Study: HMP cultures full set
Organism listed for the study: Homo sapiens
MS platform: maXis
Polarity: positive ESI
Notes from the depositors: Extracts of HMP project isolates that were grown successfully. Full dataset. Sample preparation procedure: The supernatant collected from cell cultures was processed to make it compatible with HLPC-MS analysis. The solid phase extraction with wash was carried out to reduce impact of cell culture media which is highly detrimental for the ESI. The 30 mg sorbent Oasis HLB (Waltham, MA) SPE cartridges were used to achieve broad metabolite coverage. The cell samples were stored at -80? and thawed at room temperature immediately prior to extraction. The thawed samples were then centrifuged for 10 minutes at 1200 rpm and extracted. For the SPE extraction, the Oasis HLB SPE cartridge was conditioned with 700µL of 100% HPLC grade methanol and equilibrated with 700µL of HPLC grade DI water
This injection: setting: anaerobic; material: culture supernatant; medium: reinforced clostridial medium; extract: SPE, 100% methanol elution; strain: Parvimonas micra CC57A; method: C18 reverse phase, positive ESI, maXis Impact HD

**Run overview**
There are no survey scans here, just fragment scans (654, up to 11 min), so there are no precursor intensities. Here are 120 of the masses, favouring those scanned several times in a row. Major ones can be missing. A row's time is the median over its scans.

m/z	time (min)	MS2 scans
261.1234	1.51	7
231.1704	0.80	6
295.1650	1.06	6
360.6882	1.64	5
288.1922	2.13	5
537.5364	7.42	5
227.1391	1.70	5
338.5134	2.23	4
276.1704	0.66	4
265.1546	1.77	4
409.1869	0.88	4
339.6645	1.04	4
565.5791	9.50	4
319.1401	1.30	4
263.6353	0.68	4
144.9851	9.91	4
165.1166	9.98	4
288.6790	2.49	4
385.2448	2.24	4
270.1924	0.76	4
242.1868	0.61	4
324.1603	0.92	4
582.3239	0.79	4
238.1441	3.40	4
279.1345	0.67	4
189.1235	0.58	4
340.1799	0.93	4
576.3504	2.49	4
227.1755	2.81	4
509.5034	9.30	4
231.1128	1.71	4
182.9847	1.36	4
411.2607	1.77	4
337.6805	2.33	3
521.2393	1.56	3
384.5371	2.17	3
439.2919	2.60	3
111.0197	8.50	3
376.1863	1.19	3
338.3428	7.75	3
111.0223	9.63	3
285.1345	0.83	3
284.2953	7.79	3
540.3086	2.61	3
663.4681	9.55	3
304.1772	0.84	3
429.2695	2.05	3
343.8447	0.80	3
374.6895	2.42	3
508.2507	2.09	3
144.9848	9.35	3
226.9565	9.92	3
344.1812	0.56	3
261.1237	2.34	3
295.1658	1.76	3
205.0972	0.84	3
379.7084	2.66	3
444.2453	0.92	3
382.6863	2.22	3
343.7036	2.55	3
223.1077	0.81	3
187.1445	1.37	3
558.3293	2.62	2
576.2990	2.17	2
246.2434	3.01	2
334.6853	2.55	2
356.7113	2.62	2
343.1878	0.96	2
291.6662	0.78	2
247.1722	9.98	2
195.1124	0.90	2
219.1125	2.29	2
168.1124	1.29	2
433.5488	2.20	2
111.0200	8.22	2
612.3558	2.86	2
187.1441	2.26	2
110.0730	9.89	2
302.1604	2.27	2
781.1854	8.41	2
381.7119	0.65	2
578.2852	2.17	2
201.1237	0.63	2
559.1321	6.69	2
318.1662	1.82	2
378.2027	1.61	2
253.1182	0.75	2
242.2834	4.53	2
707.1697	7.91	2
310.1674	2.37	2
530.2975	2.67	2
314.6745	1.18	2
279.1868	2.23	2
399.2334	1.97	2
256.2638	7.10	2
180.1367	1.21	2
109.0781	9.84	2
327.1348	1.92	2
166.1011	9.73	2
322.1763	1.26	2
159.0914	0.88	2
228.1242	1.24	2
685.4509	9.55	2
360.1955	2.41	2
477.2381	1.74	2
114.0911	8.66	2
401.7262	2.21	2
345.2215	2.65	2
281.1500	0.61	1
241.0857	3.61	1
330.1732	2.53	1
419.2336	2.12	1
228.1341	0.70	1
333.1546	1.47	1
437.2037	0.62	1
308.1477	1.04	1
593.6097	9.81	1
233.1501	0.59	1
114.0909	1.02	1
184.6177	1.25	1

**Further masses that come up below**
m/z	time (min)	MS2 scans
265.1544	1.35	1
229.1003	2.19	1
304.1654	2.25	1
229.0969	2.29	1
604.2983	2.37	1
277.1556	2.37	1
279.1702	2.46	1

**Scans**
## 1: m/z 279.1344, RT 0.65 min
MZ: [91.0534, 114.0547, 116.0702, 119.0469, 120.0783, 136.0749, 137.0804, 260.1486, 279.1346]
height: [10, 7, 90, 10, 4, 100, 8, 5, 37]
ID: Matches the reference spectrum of tyrosyl-proline. Formula C14H18N2O4, ion [M+H]+, structure NC(Cc1ccc(O)cc1)C(=O)N1CCCC1C(=O)O. Class: Organic acids and derivatives > Carboxylic acids and derivatives.
Annotated peaks: m/z 91.0534 C7H7+ benzyl/tropylium; m/z 114.0547 C5H8NO2+ (*N1CCCC1C(=O)O); m/z 116.0702 C5H10NO2+ (*N1CCCC1C(=O)O); m/z 136.0749 C8H10NO+ tyrosine immonium; m/z 279.1346 C14H19N2O4+ precursor

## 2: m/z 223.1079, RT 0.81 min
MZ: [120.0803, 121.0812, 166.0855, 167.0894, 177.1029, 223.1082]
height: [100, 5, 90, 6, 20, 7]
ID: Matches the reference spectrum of Glycyl-L-phenylalanine. Formula C11H14N2O3, ion [M+H]+, structure O=C(CN)NC(Cc1ccccc1)C(=O)O. Stereochemistry is not determined. Compound class: Organic acids and derivatives / Carboxylic acids and derivatives.
Annotated peaks: m/z 120.0803 C8H10N+ phenylalanine immonium; m/z 166.0855 C9H12NO2+ (*NC(Cc1ccccc1)C(=O)O); m/z 177.1029 C10H13N2O+ (CH2O2 lost); m/z 223.1082 C11H15N2O3+ precursor

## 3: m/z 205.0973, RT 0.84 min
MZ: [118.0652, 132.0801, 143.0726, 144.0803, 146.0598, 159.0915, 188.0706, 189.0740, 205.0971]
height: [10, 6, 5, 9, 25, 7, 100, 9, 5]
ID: Putatively Tryptophan (C11H12N2O2, [M+H]+): NC(Cc1c[nH]c2ccccc12)C(=O)O Ambiguous: O=C(O)CNCc1c[nH]c2ccccc12 fits too. (Organoheterocyclic compounds > Indoles and derivatives).
Annotated peaks: m/z 118.0652 C8H8N+ (C3H5NO2 lost); m/z 132.0801 C9H10N+ (C2H3NO2 lost); m/z 144.0803 C10H10N+ (CH3NO2 lost); m/z 146.0598 C9H8NO+ (C2H5NO lost); m/z 159.0915 C10H11N2+ (CH2O2 lost); m/z 188.0706 C11H10NO2+ (NH3 lost); m/z 205.0971 C11H13N2O2+ precursor

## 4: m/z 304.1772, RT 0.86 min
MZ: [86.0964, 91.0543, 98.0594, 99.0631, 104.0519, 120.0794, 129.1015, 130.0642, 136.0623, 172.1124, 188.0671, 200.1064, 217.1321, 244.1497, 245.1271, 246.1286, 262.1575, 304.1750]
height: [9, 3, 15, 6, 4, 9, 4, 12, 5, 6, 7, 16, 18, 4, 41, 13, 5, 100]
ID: Likely N=C(N)NCCCC1NC(=O)C(Cc2ccccc2)NC1=O or a close isomer (C15H21N5O2, [M+H]+). Confidence 0.74. Likely class: Carboxylic acids and derivatives.
Annotated peaks: m/z 86.0964 C5H12N+; m/z 91.0543 C7H7+; m/z 98.0594 C5H8NO+; m/z 120.0794 C8H10N+ (C7H12N4O2 lost); m/z 129.1015 C6H13N2O+ (C9H9N3O lost); m/z 130.0642 C9H8N+ (C6H14N4O2 lost); m/z 172.1124 C12H14N+ (C3H8N4O2 lost); m/z 188.0671 C9H8N4O+•; m/z 200.1064 C13H14NO+ (C2H8N4O lost); m/z 217.1321 C13H17N2O+ (C2H5N3O lost); m/z 245.1271 C14H17N2O2+ (CH5N3 lost); m/z 304.1750 C15H22N5O2+ precursor

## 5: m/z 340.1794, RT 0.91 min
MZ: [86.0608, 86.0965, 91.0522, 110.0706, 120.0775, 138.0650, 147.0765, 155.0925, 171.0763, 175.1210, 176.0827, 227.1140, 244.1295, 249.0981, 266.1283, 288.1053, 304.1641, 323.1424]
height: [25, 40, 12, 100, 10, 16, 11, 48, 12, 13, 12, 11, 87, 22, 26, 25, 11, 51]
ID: [M+H]+ of C18H21N5O2; a weak lead is Alogliptin, Cn1c(=O)cc(N2CCCC(N)C2)n(Cc2ccccc2C#N)c1=O or something close to it. A better scan would help confirm this. Confidence 0.55.
Candidates for C18H21N5O2 [M+H]+, with the chance of each: 31% Alogliptin, Cn1c(=O)cc(N2CCCC(N)C2)n(Cc2ccccc2C#N)c1=O; 69% none of these
Annotated peaks: m/z 86.0608 C4H8NO+; m/z 86.0965 C5H12N+; m/z 110.0706 C5H8N3+; m/z 120.0775 C3H10N3O2+; m/z 138.0650 C6H8N3O+; m/z 155.0925 C6H11N4O+ (C12H11NO lost); m/z 175.1210 C11H15N2+ (C7H7N3O2 lost); m/z 176.0827 C11H12O2+•; m/z 227.1140 C12H13N5+•; m/z 244.1295 C13H16N4O+•; m/z 249.0981 C14H11N5+•; m/z 266.1283 C16H16N3O+ (C2H6N2O lost)

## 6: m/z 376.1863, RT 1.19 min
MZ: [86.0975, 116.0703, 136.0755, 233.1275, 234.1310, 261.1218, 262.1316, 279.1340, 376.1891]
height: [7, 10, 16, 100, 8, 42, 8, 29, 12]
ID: Likely Pro-Tyr-Pro, O=C(NC(Cc1ccc(O)cc1)C(=O)N1CCCC1C(=O)O)C1CCCN1 or a close isomer (C19H25N3O5, [M+H]+). Confidence 0.71.
Annotated peaks: m/z 116.0703 C5H10NO2+; m/z 136.0755 C8H10NO+; m/z 233.1275 C13H17N2O2+ (C6H9NO3 lost); m/z 261.1218 C14H17N2O3+ (C5H9NO2 lost); m/z 262.1316 C17H16N3+; m/z 279.1340 C14H19N2O4+ (C5H7NO lost); m/z 376.1891 C19H26N3O5+ precursor

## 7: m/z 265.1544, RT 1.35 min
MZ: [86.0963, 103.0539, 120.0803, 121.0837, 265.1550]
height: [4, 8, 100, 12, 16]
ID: Likely Phenylalanylvaline, CC(C)C(NC(=O)C(N)Cc1ccccc1)C(=O)O or a close isomer (C14H20N2O3, [M+H]+). Confidence 0.77. Likely class: Carboxylic acids and derivatives.
Annotated peaks: m/z 86.0963 C5H12N+ (C9H9NO3 lost); m/z 103.0539 C8H7+ (C6H14N2O3 lost); m/z 120.0803 C8H10N+ (C6H11NO3 lost); m/z 265.1550 C14H21N2O3+ precursor

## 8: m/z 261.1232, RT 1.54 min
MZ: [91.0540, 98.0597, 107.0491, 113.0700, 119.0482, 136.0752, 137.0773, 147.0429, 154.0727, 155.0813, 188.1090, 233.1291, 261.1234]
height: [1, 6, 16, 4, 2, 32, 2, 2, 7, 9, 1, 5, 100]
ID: C14H16N2O3, seen as [M+H]+. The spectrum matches cyclo(tyrosyl-prolyl), O=C1C(Cc2ccc(O)cc2)N=C(O)C2CCCN12 (MSI level 2). Stereochemistry is not determined. Class: Carboxylic acids and derivatives.
Annotated peaks: m/z 91.0540 C7H7+ benzyl/tropylium; m/z 98.0597 C5H8NO+ (C9H9NO2 lost); m/z 107.0491 C7H7O+ hydroxybenzyl; m/z 113.0700 C5H9N2O+ (C9H8O2 lost); m/z 119.0482 C8H7O+ (C6H10N2O2 lost); m/z 136.0752 C8H10NO+ tyrosine immonium; m/z 147.0429 C9H7O2+ (C5H10N2O lost); m/z 154.0727 C7H10N2O2+•; m/z 155.0813 C7H11N2O2+ (*C1N=C(O)C2CCCN2C1=O); m/z 233.1291 C13H17N2O2+ (CO lost); m/z 261.1234 C14H17N2O3+ precursor

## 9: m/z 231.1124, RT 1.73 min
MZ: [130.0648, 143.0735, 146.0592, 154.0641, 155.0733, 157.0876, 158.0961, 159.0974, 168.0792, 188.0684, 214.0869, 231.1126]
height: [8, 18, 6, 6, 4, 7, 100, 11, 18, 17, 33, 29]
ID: Tetrahydroharman-3-carboxylic acid, C13H14N2O2, [M+H]+, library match (level 2). SMILES CC1NC(C(=O)O)Cc2c1[nH]c1ccccc21 A positional isomer or stereoisomer could give the same spectrum. Class: Alkaloids and derivatives > Harmala alkaloids.
Annotated peaks: m/z 130.0648 C9H8N+ indolylmethyl (quinolinium); m/z 143.0735 C10H9N+•; m/z 146.0592 C9H8NO+ (C4H7NO lost); m/z 154.0641 C11H8N+ (C2H7NO2 lost); m/z 158.0961 C11H12N+ (C2H3NO2 lost); m/z 168.0792 C12H10N+ (CH5NO2 lost); m/z 188.0684 C11H10NO2+ (C2H5N lost); m/z 214.0869 C13H12NO2+ (NH3 lost); m/z 231.1126 C13H15N2O2+ precursor

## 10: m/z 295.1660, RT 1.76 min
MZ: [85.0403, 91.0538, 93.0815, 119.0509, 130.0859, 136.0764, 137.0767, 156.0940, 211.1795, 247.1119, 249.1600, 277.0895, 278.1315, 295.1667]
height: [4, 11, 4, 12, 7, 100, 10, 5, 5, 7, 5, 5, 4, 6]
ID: [M+H]+ of C15H22N2O4. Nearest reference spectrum H-Tyr-Leu-OH, CC(C)CC(NC(=O)C(N)Cc1ccc(O)cc1)C(=O)O; the fit is partial, so an isomer is as likely. Alternative with the same formula: H-Tyr-Ile-OH (CCC(C)C(NC(=O)C(N)Cc1ccc(O)cc1)C(=O)O). (Carboxylic acids and derivatives).
Annotated peaks: m/z 91.0538 C7H7+; m/z 130.0859 C6H12NO2+ (C9H11NO2 lost); m/z 136.0764 C8H10NO+ (C7H13NO3 lost); m/z 249.1600 C14H21N2O2+ (CH2O2 lost); m/z 295.1667 C15H23N2O4+ precursor

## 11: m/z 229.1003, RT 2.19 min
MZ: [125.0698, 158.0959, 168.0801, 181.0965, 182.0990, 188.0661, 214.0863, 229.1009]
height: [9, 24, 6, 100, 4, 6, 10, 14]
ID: [M+H]+ of C10H16N2O2S; a weak lead is cyclo(methionylpropyl), CSCCC1NC(=O)C2CCCN2C1=O or something close to it. Confidence 0.62. Likely class: Carboxylic acids and derivatives.
Annotated peaks: m/z 125.0698 C6H9N2O+ (C4H8OS lost); m/z 181.0965 C9H13N2O2+ (CH4S lost); m/z 229.1009 C10H17N2O2S+ precursor

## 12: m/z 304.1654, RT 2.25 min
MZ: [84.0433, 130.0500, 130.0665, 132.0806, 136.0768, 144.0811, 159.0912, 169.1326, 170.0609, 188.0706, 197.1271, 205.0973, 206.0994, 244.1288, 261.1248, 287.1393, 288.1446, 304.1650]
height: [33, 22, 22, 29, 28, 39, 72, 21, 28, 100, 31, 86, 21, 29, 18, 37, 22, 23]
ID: [M+H]+ of C16H21N3O3; a weak lead is tryptophylvaline, CC(C)C(NC(=O)C(N)Cc1c[nH]c2ccccc12)C(=O)O or something close to it. Confidence 0.51. Likely class: Carboxylic acids and derivatives.
Annotated peaks: m/z 84.0433 C4H6NO+; m/z 130.0500 C5H8NO3+ (C11H14N2 lost); m/z 132.0806 C9H10N+ (C7H12N2O3 lost); m/z 144.0811 C10H10N+ (C6H12N2O3 lost); m/z 159.0912 C10H11N2+ (C6H11NO3 lost); m/z 169.1326 C9H17N2O+ (C7H5NO2 lost); m/z 188.0706 C11H10NO2+ (C5H12N2O lost); m/z 197.1271 C10H17N2O2+ (C6H5NO lost); m/z 205.0973 C11H13N2O2+ (C5H9NO lost); m/z 287.1393 C16H19N2O3+ (NH3 lost); m/z 288.1446 C16H20N2O3+•; m/z 304.1650 C16H22N3O3+ precursor

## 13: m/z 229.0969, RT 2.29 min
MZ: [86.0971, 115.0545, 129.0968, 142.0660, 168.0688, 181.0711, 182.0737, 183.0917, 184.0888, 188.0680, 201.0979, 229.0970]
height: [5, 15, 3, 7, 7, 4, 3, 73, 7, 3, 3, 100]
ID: Tentatively CC1=NC(C(=O)O)Cc2c1[nH]c1ccccc21 (C13H12N2O2, [M+H]+). A better scan would help confirm this. Confidence 0.56.
Candidates for C13H12N2O2 [M+H]+, with the chance of each: 56% CC1=NC(C(=O)O)Cc2c1[nH]c1ccccc21; 44% none of these
Annotated peaks: m/z 115.0545 C9H7+ (C4H6N2O2 lost); m/z 183.0917 C12H11N2+ (CH2O2 lost); m/z 229.0970 C13H13N2O2+ precursor

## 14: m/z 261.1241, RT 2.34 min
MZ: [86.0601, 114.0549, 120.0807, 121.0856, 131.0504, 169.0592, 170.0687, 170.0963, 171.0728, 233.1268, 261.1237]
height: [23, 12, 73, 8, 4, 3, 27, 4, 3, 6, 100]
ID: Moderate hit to cyclo(Phe-4-Hyp), O=C1NC(Cc2ccccc2)C(=O)N2CC(O)CC12; C14H16N2O3 as [M+H]+. The formula is firmer than the structure. Class: Carboxylic acids and derivatives.
Annotated peaks: m/z 114.0549 C5H8NO2+ (C9H9NO lost); m/z 120.0807 C8H10N+ (C6H7NO3 lost); m/z 170.0687 C7H10N2O3+•; m/z 233.1268 C13H17N2O2+ (CO lost); m/z 261.1237 C14H17N2O3+ precursor

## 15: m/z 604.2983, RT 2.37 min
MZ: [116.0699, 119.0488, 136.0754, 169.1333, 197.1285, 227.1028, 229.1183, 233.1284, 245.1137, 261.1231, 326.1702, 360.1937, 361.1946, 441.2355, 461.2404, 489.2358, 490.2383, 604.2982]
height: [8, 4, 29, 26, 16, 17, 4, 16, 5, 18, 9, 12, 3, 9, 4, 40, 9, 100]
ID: Likely beta-casochemotide-1, CC(C)C(NC(=O)C1CCCN1C(=O)C(N)Cc1ccc(O)cc1)C(=O)NC(CCC(=O)O)C(=O)N1CCCC1C(=O)O or a close isomer (C29H41N5O9, [M+H]+). Confidence 0.77. Likely class: Polypeptides.
Annotated peaks: m/z 116.0699 C5H10NO2+; m/z 119.0488 C8H7O+; m/z 136.0754 C8H10NO+; m/z 169.1333 C9H17N2O+; m/z 197.1285 C10H17N2O2+; m/z 227.1028 C10H15N2O4+; m/z 229.1183 C10H17N2O4+; m/z 233.1284 C13H17N2O2+; m/z 245.1137 C10H17N2O5+; m/z 261.1231 C14H17N2O3+; m/z 326.1702 C15H24N3O5+; m/z 604.2982 C29H42N5O9+ precursor

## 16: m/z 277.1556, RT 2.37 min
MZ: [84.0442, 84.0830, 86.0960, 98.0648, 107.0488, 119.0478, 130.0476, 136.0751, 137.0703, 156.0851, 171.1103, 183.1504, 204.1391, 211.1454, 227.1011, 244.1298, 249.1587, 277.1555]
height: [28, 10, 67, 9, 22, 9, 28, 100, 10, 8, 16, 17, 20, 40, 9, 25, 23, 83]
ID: [M+H]+ of C15H20N2O3; a weak lead is Cyclo(Tyr-Leu), CC(C)CC1NC(=O)C(Cc2ccc(O)cc2)NC1=O or something close to it. Confidence 0.65.
Candidates for C15H20N2O3 [M+H]+, with the chance of each: 42% Cyclo(Tyr-Leu), CC(C)CC1NC(=O)C(Cc2ccc(O)cc2)NC1=O; 11% CCC(C)C1NC(=O)C(Cc2ccc(O)cc2)NC1=O; 47% none of these
Annotated peaks: m/z 84.0442 C4H6NO+ (C11H15NO2 lost); m/z 86.0960 C5H12N+ (C10H9NO3 lost); m/z 107.0488 C7H7O+ (C8H14N2O2 lost); m/z 119.0478 C8H7O+ (C7H14N2O2 lost); m/z 136.0751 C8H10NO+ (C7H11NO2 lost); m/z 137.0703 C7H9N2O+ (C8H12O2 lost); m/z 204.1391 C13H18NO+ (C2H3NO2 lost); m/z 249.1587 C14H21N2O2+ (CO lost); m/z 277.1555 C15H21N2O3+ precursor

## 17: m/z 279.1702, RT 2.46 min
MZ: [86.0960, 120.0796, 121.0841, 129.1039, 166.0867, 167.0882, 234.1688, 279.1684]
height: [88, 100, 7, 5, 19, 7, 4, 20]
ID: [M+H]+ of C15H22N2O3; a weak lead is Phenylalanylisoleucine, CCC(C)C(NC(=O)C(N)Cc1ccccc1)C(=O)O or something close to it. Confidence 0.54. Likely class: Carboxylic acids and derivatives. A better scan would help confirm this.
Annotated peaks: m/z 86.0960 C5H12N+ (C10H11NO3 lost); m/z 120.0796 C8H10N+ (C7H13NO3 lost); m/z 166.0867 C9H12NO2+ (C6H11NO lost); m/z 279.1684 C15H23N2O3+ precursor

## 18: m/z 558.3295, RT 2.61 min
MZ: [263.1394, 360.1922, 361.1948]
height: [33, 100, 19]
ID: Likely CC(C)C(N)C(=O)NC(C(=O)N1CCCC1C(=O)N1CCCC1C(=O)NC(Cc1ccccc1)C(=O)O)C(C)C or a close isomer (C29H43N5O6, [M+H]+). Confidence 0.78. Likely class: Polypeptides.
Annotated peaks: m/z 263.1394 C14H19N2O3+; m/z 360.1922 C19H26N3O4+ (C10H18N2O2 lost)

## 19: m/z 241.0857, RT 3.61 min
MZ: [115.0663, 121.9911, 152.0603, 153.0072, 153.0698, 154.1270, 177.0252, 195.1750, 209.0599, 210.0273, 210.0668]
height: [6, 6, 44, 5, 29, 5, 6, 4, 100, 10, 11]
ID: [M+H]+ of C15H12O3, probably Methyl 2-benzoylbenzoate, COC(=O)c1ccccc1C(=O)c1ccccc1. Confidence 0.76. Likely class: Benzene and substituted derivatives.
Candidates for C15H12O3 [M+H]+, with the chance of each: 76% Methyl 2-benzoylbenzoate, COC(=O)c1ccccc1C(=O)c1ccccc1; 24% none of these
Annotated peaks: m/z 152.0603 C12H8+•; m/z 153.0698 C12H9+ (C3H4O3 lost); m/z 209.0599 C14H9O2+ (CH4O lost); m/z 210.0668 C14H10O2+•

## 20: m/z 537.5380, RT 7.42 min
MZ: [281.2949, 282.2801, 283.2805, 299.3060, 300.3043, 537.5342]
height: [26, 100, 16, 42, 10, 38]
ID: [M+H]+ of C34H68N2O2; a weak lead is N-[2-(hexadecanoylamino)ethyl]hexadecanamide, CCCCCCCCCCCCCCCC(=O)NCCNC(=O)CCCCCCCCCCCCCCC or something close to it. Confidence 0.67. Likely class: Fatty Acyls.
Annotated peaks: m/z 281.2949 C18H37N2+; m/z 282.2801 C18H36NO+; m/z 299.3060 C18H39N2O+; m/z 537.5342 C34H69N2O2+ precursor

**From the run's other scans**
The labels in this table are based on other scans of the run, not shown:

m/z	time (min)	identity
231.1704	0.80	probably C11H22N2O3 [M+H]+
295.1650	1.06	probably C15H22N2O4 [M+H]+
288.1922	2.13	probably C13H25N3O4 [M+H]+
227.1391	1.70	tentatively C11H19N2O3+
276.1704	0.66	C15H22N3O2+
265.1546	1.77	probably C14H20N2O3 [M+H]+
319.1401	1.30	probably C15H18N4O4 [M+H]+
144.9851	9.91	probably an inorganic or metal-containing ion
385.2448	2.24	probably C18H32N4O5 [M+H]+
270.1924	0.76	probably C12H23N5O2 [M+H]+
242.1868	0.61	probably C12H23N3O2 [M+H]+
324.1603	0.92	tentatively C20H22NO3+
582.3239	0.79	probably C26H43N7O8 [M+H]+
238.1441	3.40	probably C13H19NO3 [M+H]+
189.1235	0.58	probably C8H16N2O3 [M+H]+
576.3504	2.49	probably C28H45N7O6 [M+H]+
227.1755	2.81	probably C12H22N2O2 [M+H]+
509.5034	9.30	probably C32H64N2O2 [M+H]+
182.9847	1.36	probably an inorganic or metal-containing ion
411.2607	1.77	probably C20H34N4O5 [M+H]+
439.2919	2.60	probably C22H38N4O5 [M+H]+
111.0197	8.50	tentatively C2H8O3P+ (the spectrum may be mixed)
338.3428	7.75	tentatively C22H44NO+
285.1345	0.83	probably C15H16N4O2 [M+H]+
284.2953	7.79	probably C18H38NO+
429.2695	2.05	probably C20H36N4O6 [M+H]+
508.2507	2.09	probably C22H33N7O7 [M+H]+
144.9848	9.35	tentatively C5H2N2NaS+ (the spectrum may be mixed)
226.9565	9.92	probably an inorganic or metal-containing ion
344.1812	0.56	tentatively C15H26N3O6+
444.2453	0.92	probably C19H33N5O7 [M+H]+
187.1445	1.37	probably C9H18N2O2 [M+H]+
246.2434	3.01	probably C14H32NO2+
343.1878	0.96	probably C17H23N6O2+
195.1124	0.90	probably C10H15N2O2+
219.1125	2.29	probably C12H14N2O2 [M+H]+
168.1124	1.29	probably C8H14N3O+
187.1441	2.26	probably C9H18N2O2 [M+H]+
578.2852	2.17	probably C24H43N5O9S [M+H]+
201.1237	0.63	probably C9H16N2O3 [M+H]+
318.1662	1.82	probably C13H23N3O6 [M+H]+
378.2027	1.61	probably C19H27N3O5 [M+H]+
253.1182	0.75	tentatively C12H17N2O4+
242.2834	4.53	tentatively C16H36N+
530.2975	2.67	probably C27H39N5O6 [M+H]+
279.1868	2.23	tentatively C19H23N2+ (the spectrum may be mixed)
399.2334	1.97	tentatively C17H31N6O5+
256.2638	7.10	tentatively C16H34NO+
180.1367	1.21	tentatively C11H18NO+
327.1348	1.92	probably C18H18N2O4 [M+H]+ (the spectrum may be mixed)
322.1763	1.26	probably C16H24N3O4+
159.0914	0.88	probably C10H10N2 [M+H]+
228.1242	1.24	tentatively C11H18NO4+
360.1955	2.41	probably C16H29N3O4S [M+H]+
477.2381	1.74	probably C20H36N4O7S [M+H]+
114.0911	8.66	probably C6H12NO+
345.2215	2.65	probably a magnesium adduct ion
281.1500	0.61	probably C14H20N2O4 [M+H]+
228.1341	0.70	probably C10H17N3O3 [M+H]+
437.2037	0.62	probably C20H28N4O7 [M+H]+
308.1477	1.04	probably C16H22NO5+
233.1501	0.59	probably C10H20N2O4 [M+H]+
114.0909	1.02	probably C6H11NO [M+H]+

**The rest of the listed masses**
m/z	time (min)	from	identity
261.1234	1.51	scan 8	putatively cyclo(tyrosyl-prolyl), C14H16N2O3 [M+H]+
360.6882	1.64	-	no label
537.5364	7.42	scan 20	tentatively N-[2-(hexadecanoylamino)ethyl]hexadecanamide or an isomer, C34H68N2O2 [M+H]+, usually a lab contaminant
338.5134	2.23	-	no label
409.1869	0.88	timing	probably [2M+H]+ of the molecule that gives 205.0972 (putatively Tryptophan or an isomer)
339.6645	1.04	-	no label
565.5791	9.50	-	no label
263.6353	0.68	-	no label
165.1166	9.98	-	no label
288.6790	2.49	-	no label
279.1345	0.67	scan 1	putatively tyrosyl-proline, C14H18N2O4 [M+H]+
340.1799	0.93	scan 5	tentatively Alogliptin or an isomer, C18H21N5O2 [M+H]+
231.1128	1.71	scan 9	putatively Tetrahydroharman-3-carboxylic acid, C13H14N2O2 [M+H]+
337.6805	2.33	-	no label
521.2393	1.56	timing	probably [2M+H]+ of the molecule that gives 261.1234 (putatively cyclo(tyrosyl-prolyl))
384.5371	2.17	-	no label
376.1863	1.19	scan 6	likely Pro-Tyr-Pro or an isomer, C19H25N3O5 [M+H]+
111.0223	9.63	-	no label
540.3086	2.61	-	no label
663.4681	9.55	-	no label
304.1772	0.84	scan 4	likely N=C(N)NCCCC1NC(=O)C(Cc2ccccc2)NC1=O or an isomer, C15H21N5O2 [M+H]+
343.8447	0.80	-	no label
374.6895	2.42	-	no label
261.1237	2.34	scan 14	tentatively cyclo(Phe-4-Hyp) or an isomer, C14H16N2O3 [M+H]+
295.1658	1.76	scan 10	tentatively H-Tyr-Leu-OH or an isomer, C15H22N2O4 [M+H]+
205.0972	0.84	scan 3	putatively Tryptophan or an isomer, C11H12N2O2 [M+H]+
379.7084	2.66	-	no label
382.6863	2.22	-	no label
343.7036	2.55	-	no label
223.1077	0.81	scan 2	putatively Glycyl-L-phenylalanine, C11H14N2O3 [M+H]+
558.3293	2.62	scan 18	likely CC(C)C(N)C(=O)NC(C(=O)N1CCCC1C(=O)N1CCCC1C(=O)NC(Cc1ccccc1)C(=O)O)C(C)C or an isomer, C29H43N5O6 [M+H]+
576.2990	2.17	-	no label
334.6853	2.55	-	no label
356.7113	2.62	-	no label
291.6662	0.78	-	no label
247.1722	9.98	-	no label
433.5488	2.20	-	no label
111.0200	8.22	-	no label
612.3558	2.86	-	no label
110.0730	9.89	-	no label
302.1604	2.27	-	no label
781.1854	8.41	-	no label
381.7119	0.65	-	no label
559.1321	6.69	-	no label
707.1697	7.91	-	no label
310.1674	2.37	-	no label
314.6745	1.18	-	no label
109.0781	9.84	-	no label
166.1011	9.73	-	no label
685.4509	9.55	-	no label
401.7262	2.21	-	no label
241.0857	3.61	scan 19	likely Methyl 2-benzoylbenzoate, C15H12O3 [M+H]+, usually a lab contaminant
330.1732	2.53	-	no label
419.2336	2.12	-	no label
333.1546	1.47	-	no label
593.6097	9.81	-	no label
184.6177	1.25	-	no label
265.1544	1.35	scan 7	likely Phenylalanylvaline or an isomer, C14H20N2O3 [M+H]+
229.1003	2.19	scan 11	tentatively cyclo(methionylpropyl) or an isomer, C10H16N2O2S [M+H]+
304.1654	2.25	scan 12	tentatively tryptophylvaline or an isomer, C16H21N3O3 [M+H]+
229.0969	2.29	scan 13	tentatively CC1=NC(C(=O)O)Cc2c1[nH]c1ccccc21, C13H12N2O2 [M+H]+
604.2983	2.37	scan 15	likely beta-casochemotide-1 or an isomer, C29H41N5O9 [M+H]+
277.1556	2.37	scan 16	tentatively Cyclo(Tyr-Leu) or an isomer, C15H20N2O3 [M+H]+
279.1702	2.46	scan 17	tentatively Phenylalanylisoleucine or an isomer, C15H22N2O3 [M+H]+

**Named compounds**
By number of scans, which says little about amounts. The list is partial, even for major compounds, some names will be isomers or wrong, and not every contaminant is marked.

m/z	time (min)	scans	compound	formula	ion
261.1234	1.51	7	putatively cyclo(tyrosyl-prolyl)	C14H16N2O3	[M+H]+
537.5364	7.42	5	tentatively N-[2-(hexadecanoylamino)ethyl]hexadecanamide or an isomer, usually a lab contaminant	C34H68N2O2	[M+H]+
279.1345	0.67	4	putatively tyrosyl-proline	C14H18N2O4	[M+H]+
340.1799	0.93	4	tentatively Alogliptin or an isomer	C18H21N5O2	[M+H]+
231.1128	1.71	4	putatively Tetrahydroharman-3-carboxylic acid	C13H14N2O2	[M+H]+
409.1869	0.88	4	putatively Tryptophan or an isomer	C11H12N2O2	probably [2M+H]+
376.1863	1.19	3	likely Pro-Tyr-Pro or an isomer	C19H25N3O5	[M+H]+
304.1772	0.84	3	likely N=C(N)NCCCC1NC(=O)C(Cc2ccccc2)NC1=O or an isomer	C15H21N5O2	[M+H]+
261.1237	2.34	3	tentatively cyclo(Phe-4-Hyp) or an isomer	C14H16N2O3	[M+H]+
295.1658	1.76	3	tentatively H-Tyr-Leu-OH or an isomer	C15H22N2O4	[M+H]+
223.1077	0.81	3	putatively Glycyl-L-phenylalanine	C11H14N2O3	[M+H]+
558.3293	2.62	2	likely CC(C)C(N)C(=O)NC(C(=O)N1CCCC1C(=O)N1CCCC1C(=O)NC(Cc1ccccc1)C(=O)O)C(C)C or an isomer	C29H43N5O6	[M+H]+
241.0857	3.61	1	likely Methyl 2-benzoylbenzoate, usually a lab contaminant	C15H12O3	[M+H]+
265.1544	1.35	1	likely Phenylalanylvaline or an isomer	C14H20N2O3	[M+H]+
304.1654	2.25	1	tentatively tryptophylvaline or an isomer	C16H21N3O3	[M+H]+
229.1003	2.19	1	tentatively cyclo(methionylpropyl) or an isomer	C10H16N2O2S	[M+H]+
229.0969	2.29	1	tentatively CC1=NC(C(=O)O)Cc2c1[nH]c1ccccc21	C13H12N2O2	[M+H]+
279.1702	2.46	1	tentatively Phenylalanylisoleucine or an isomer	C15H22N2O3	[M+H]+
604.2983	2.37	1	likely beta-casochemotide-1 or an isomer	C29H41N5O9	[M+H]+
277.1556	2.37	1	tentatively Cyclo(Tyr-Leu) or an isomer	C15H20N2O3	[M+H]+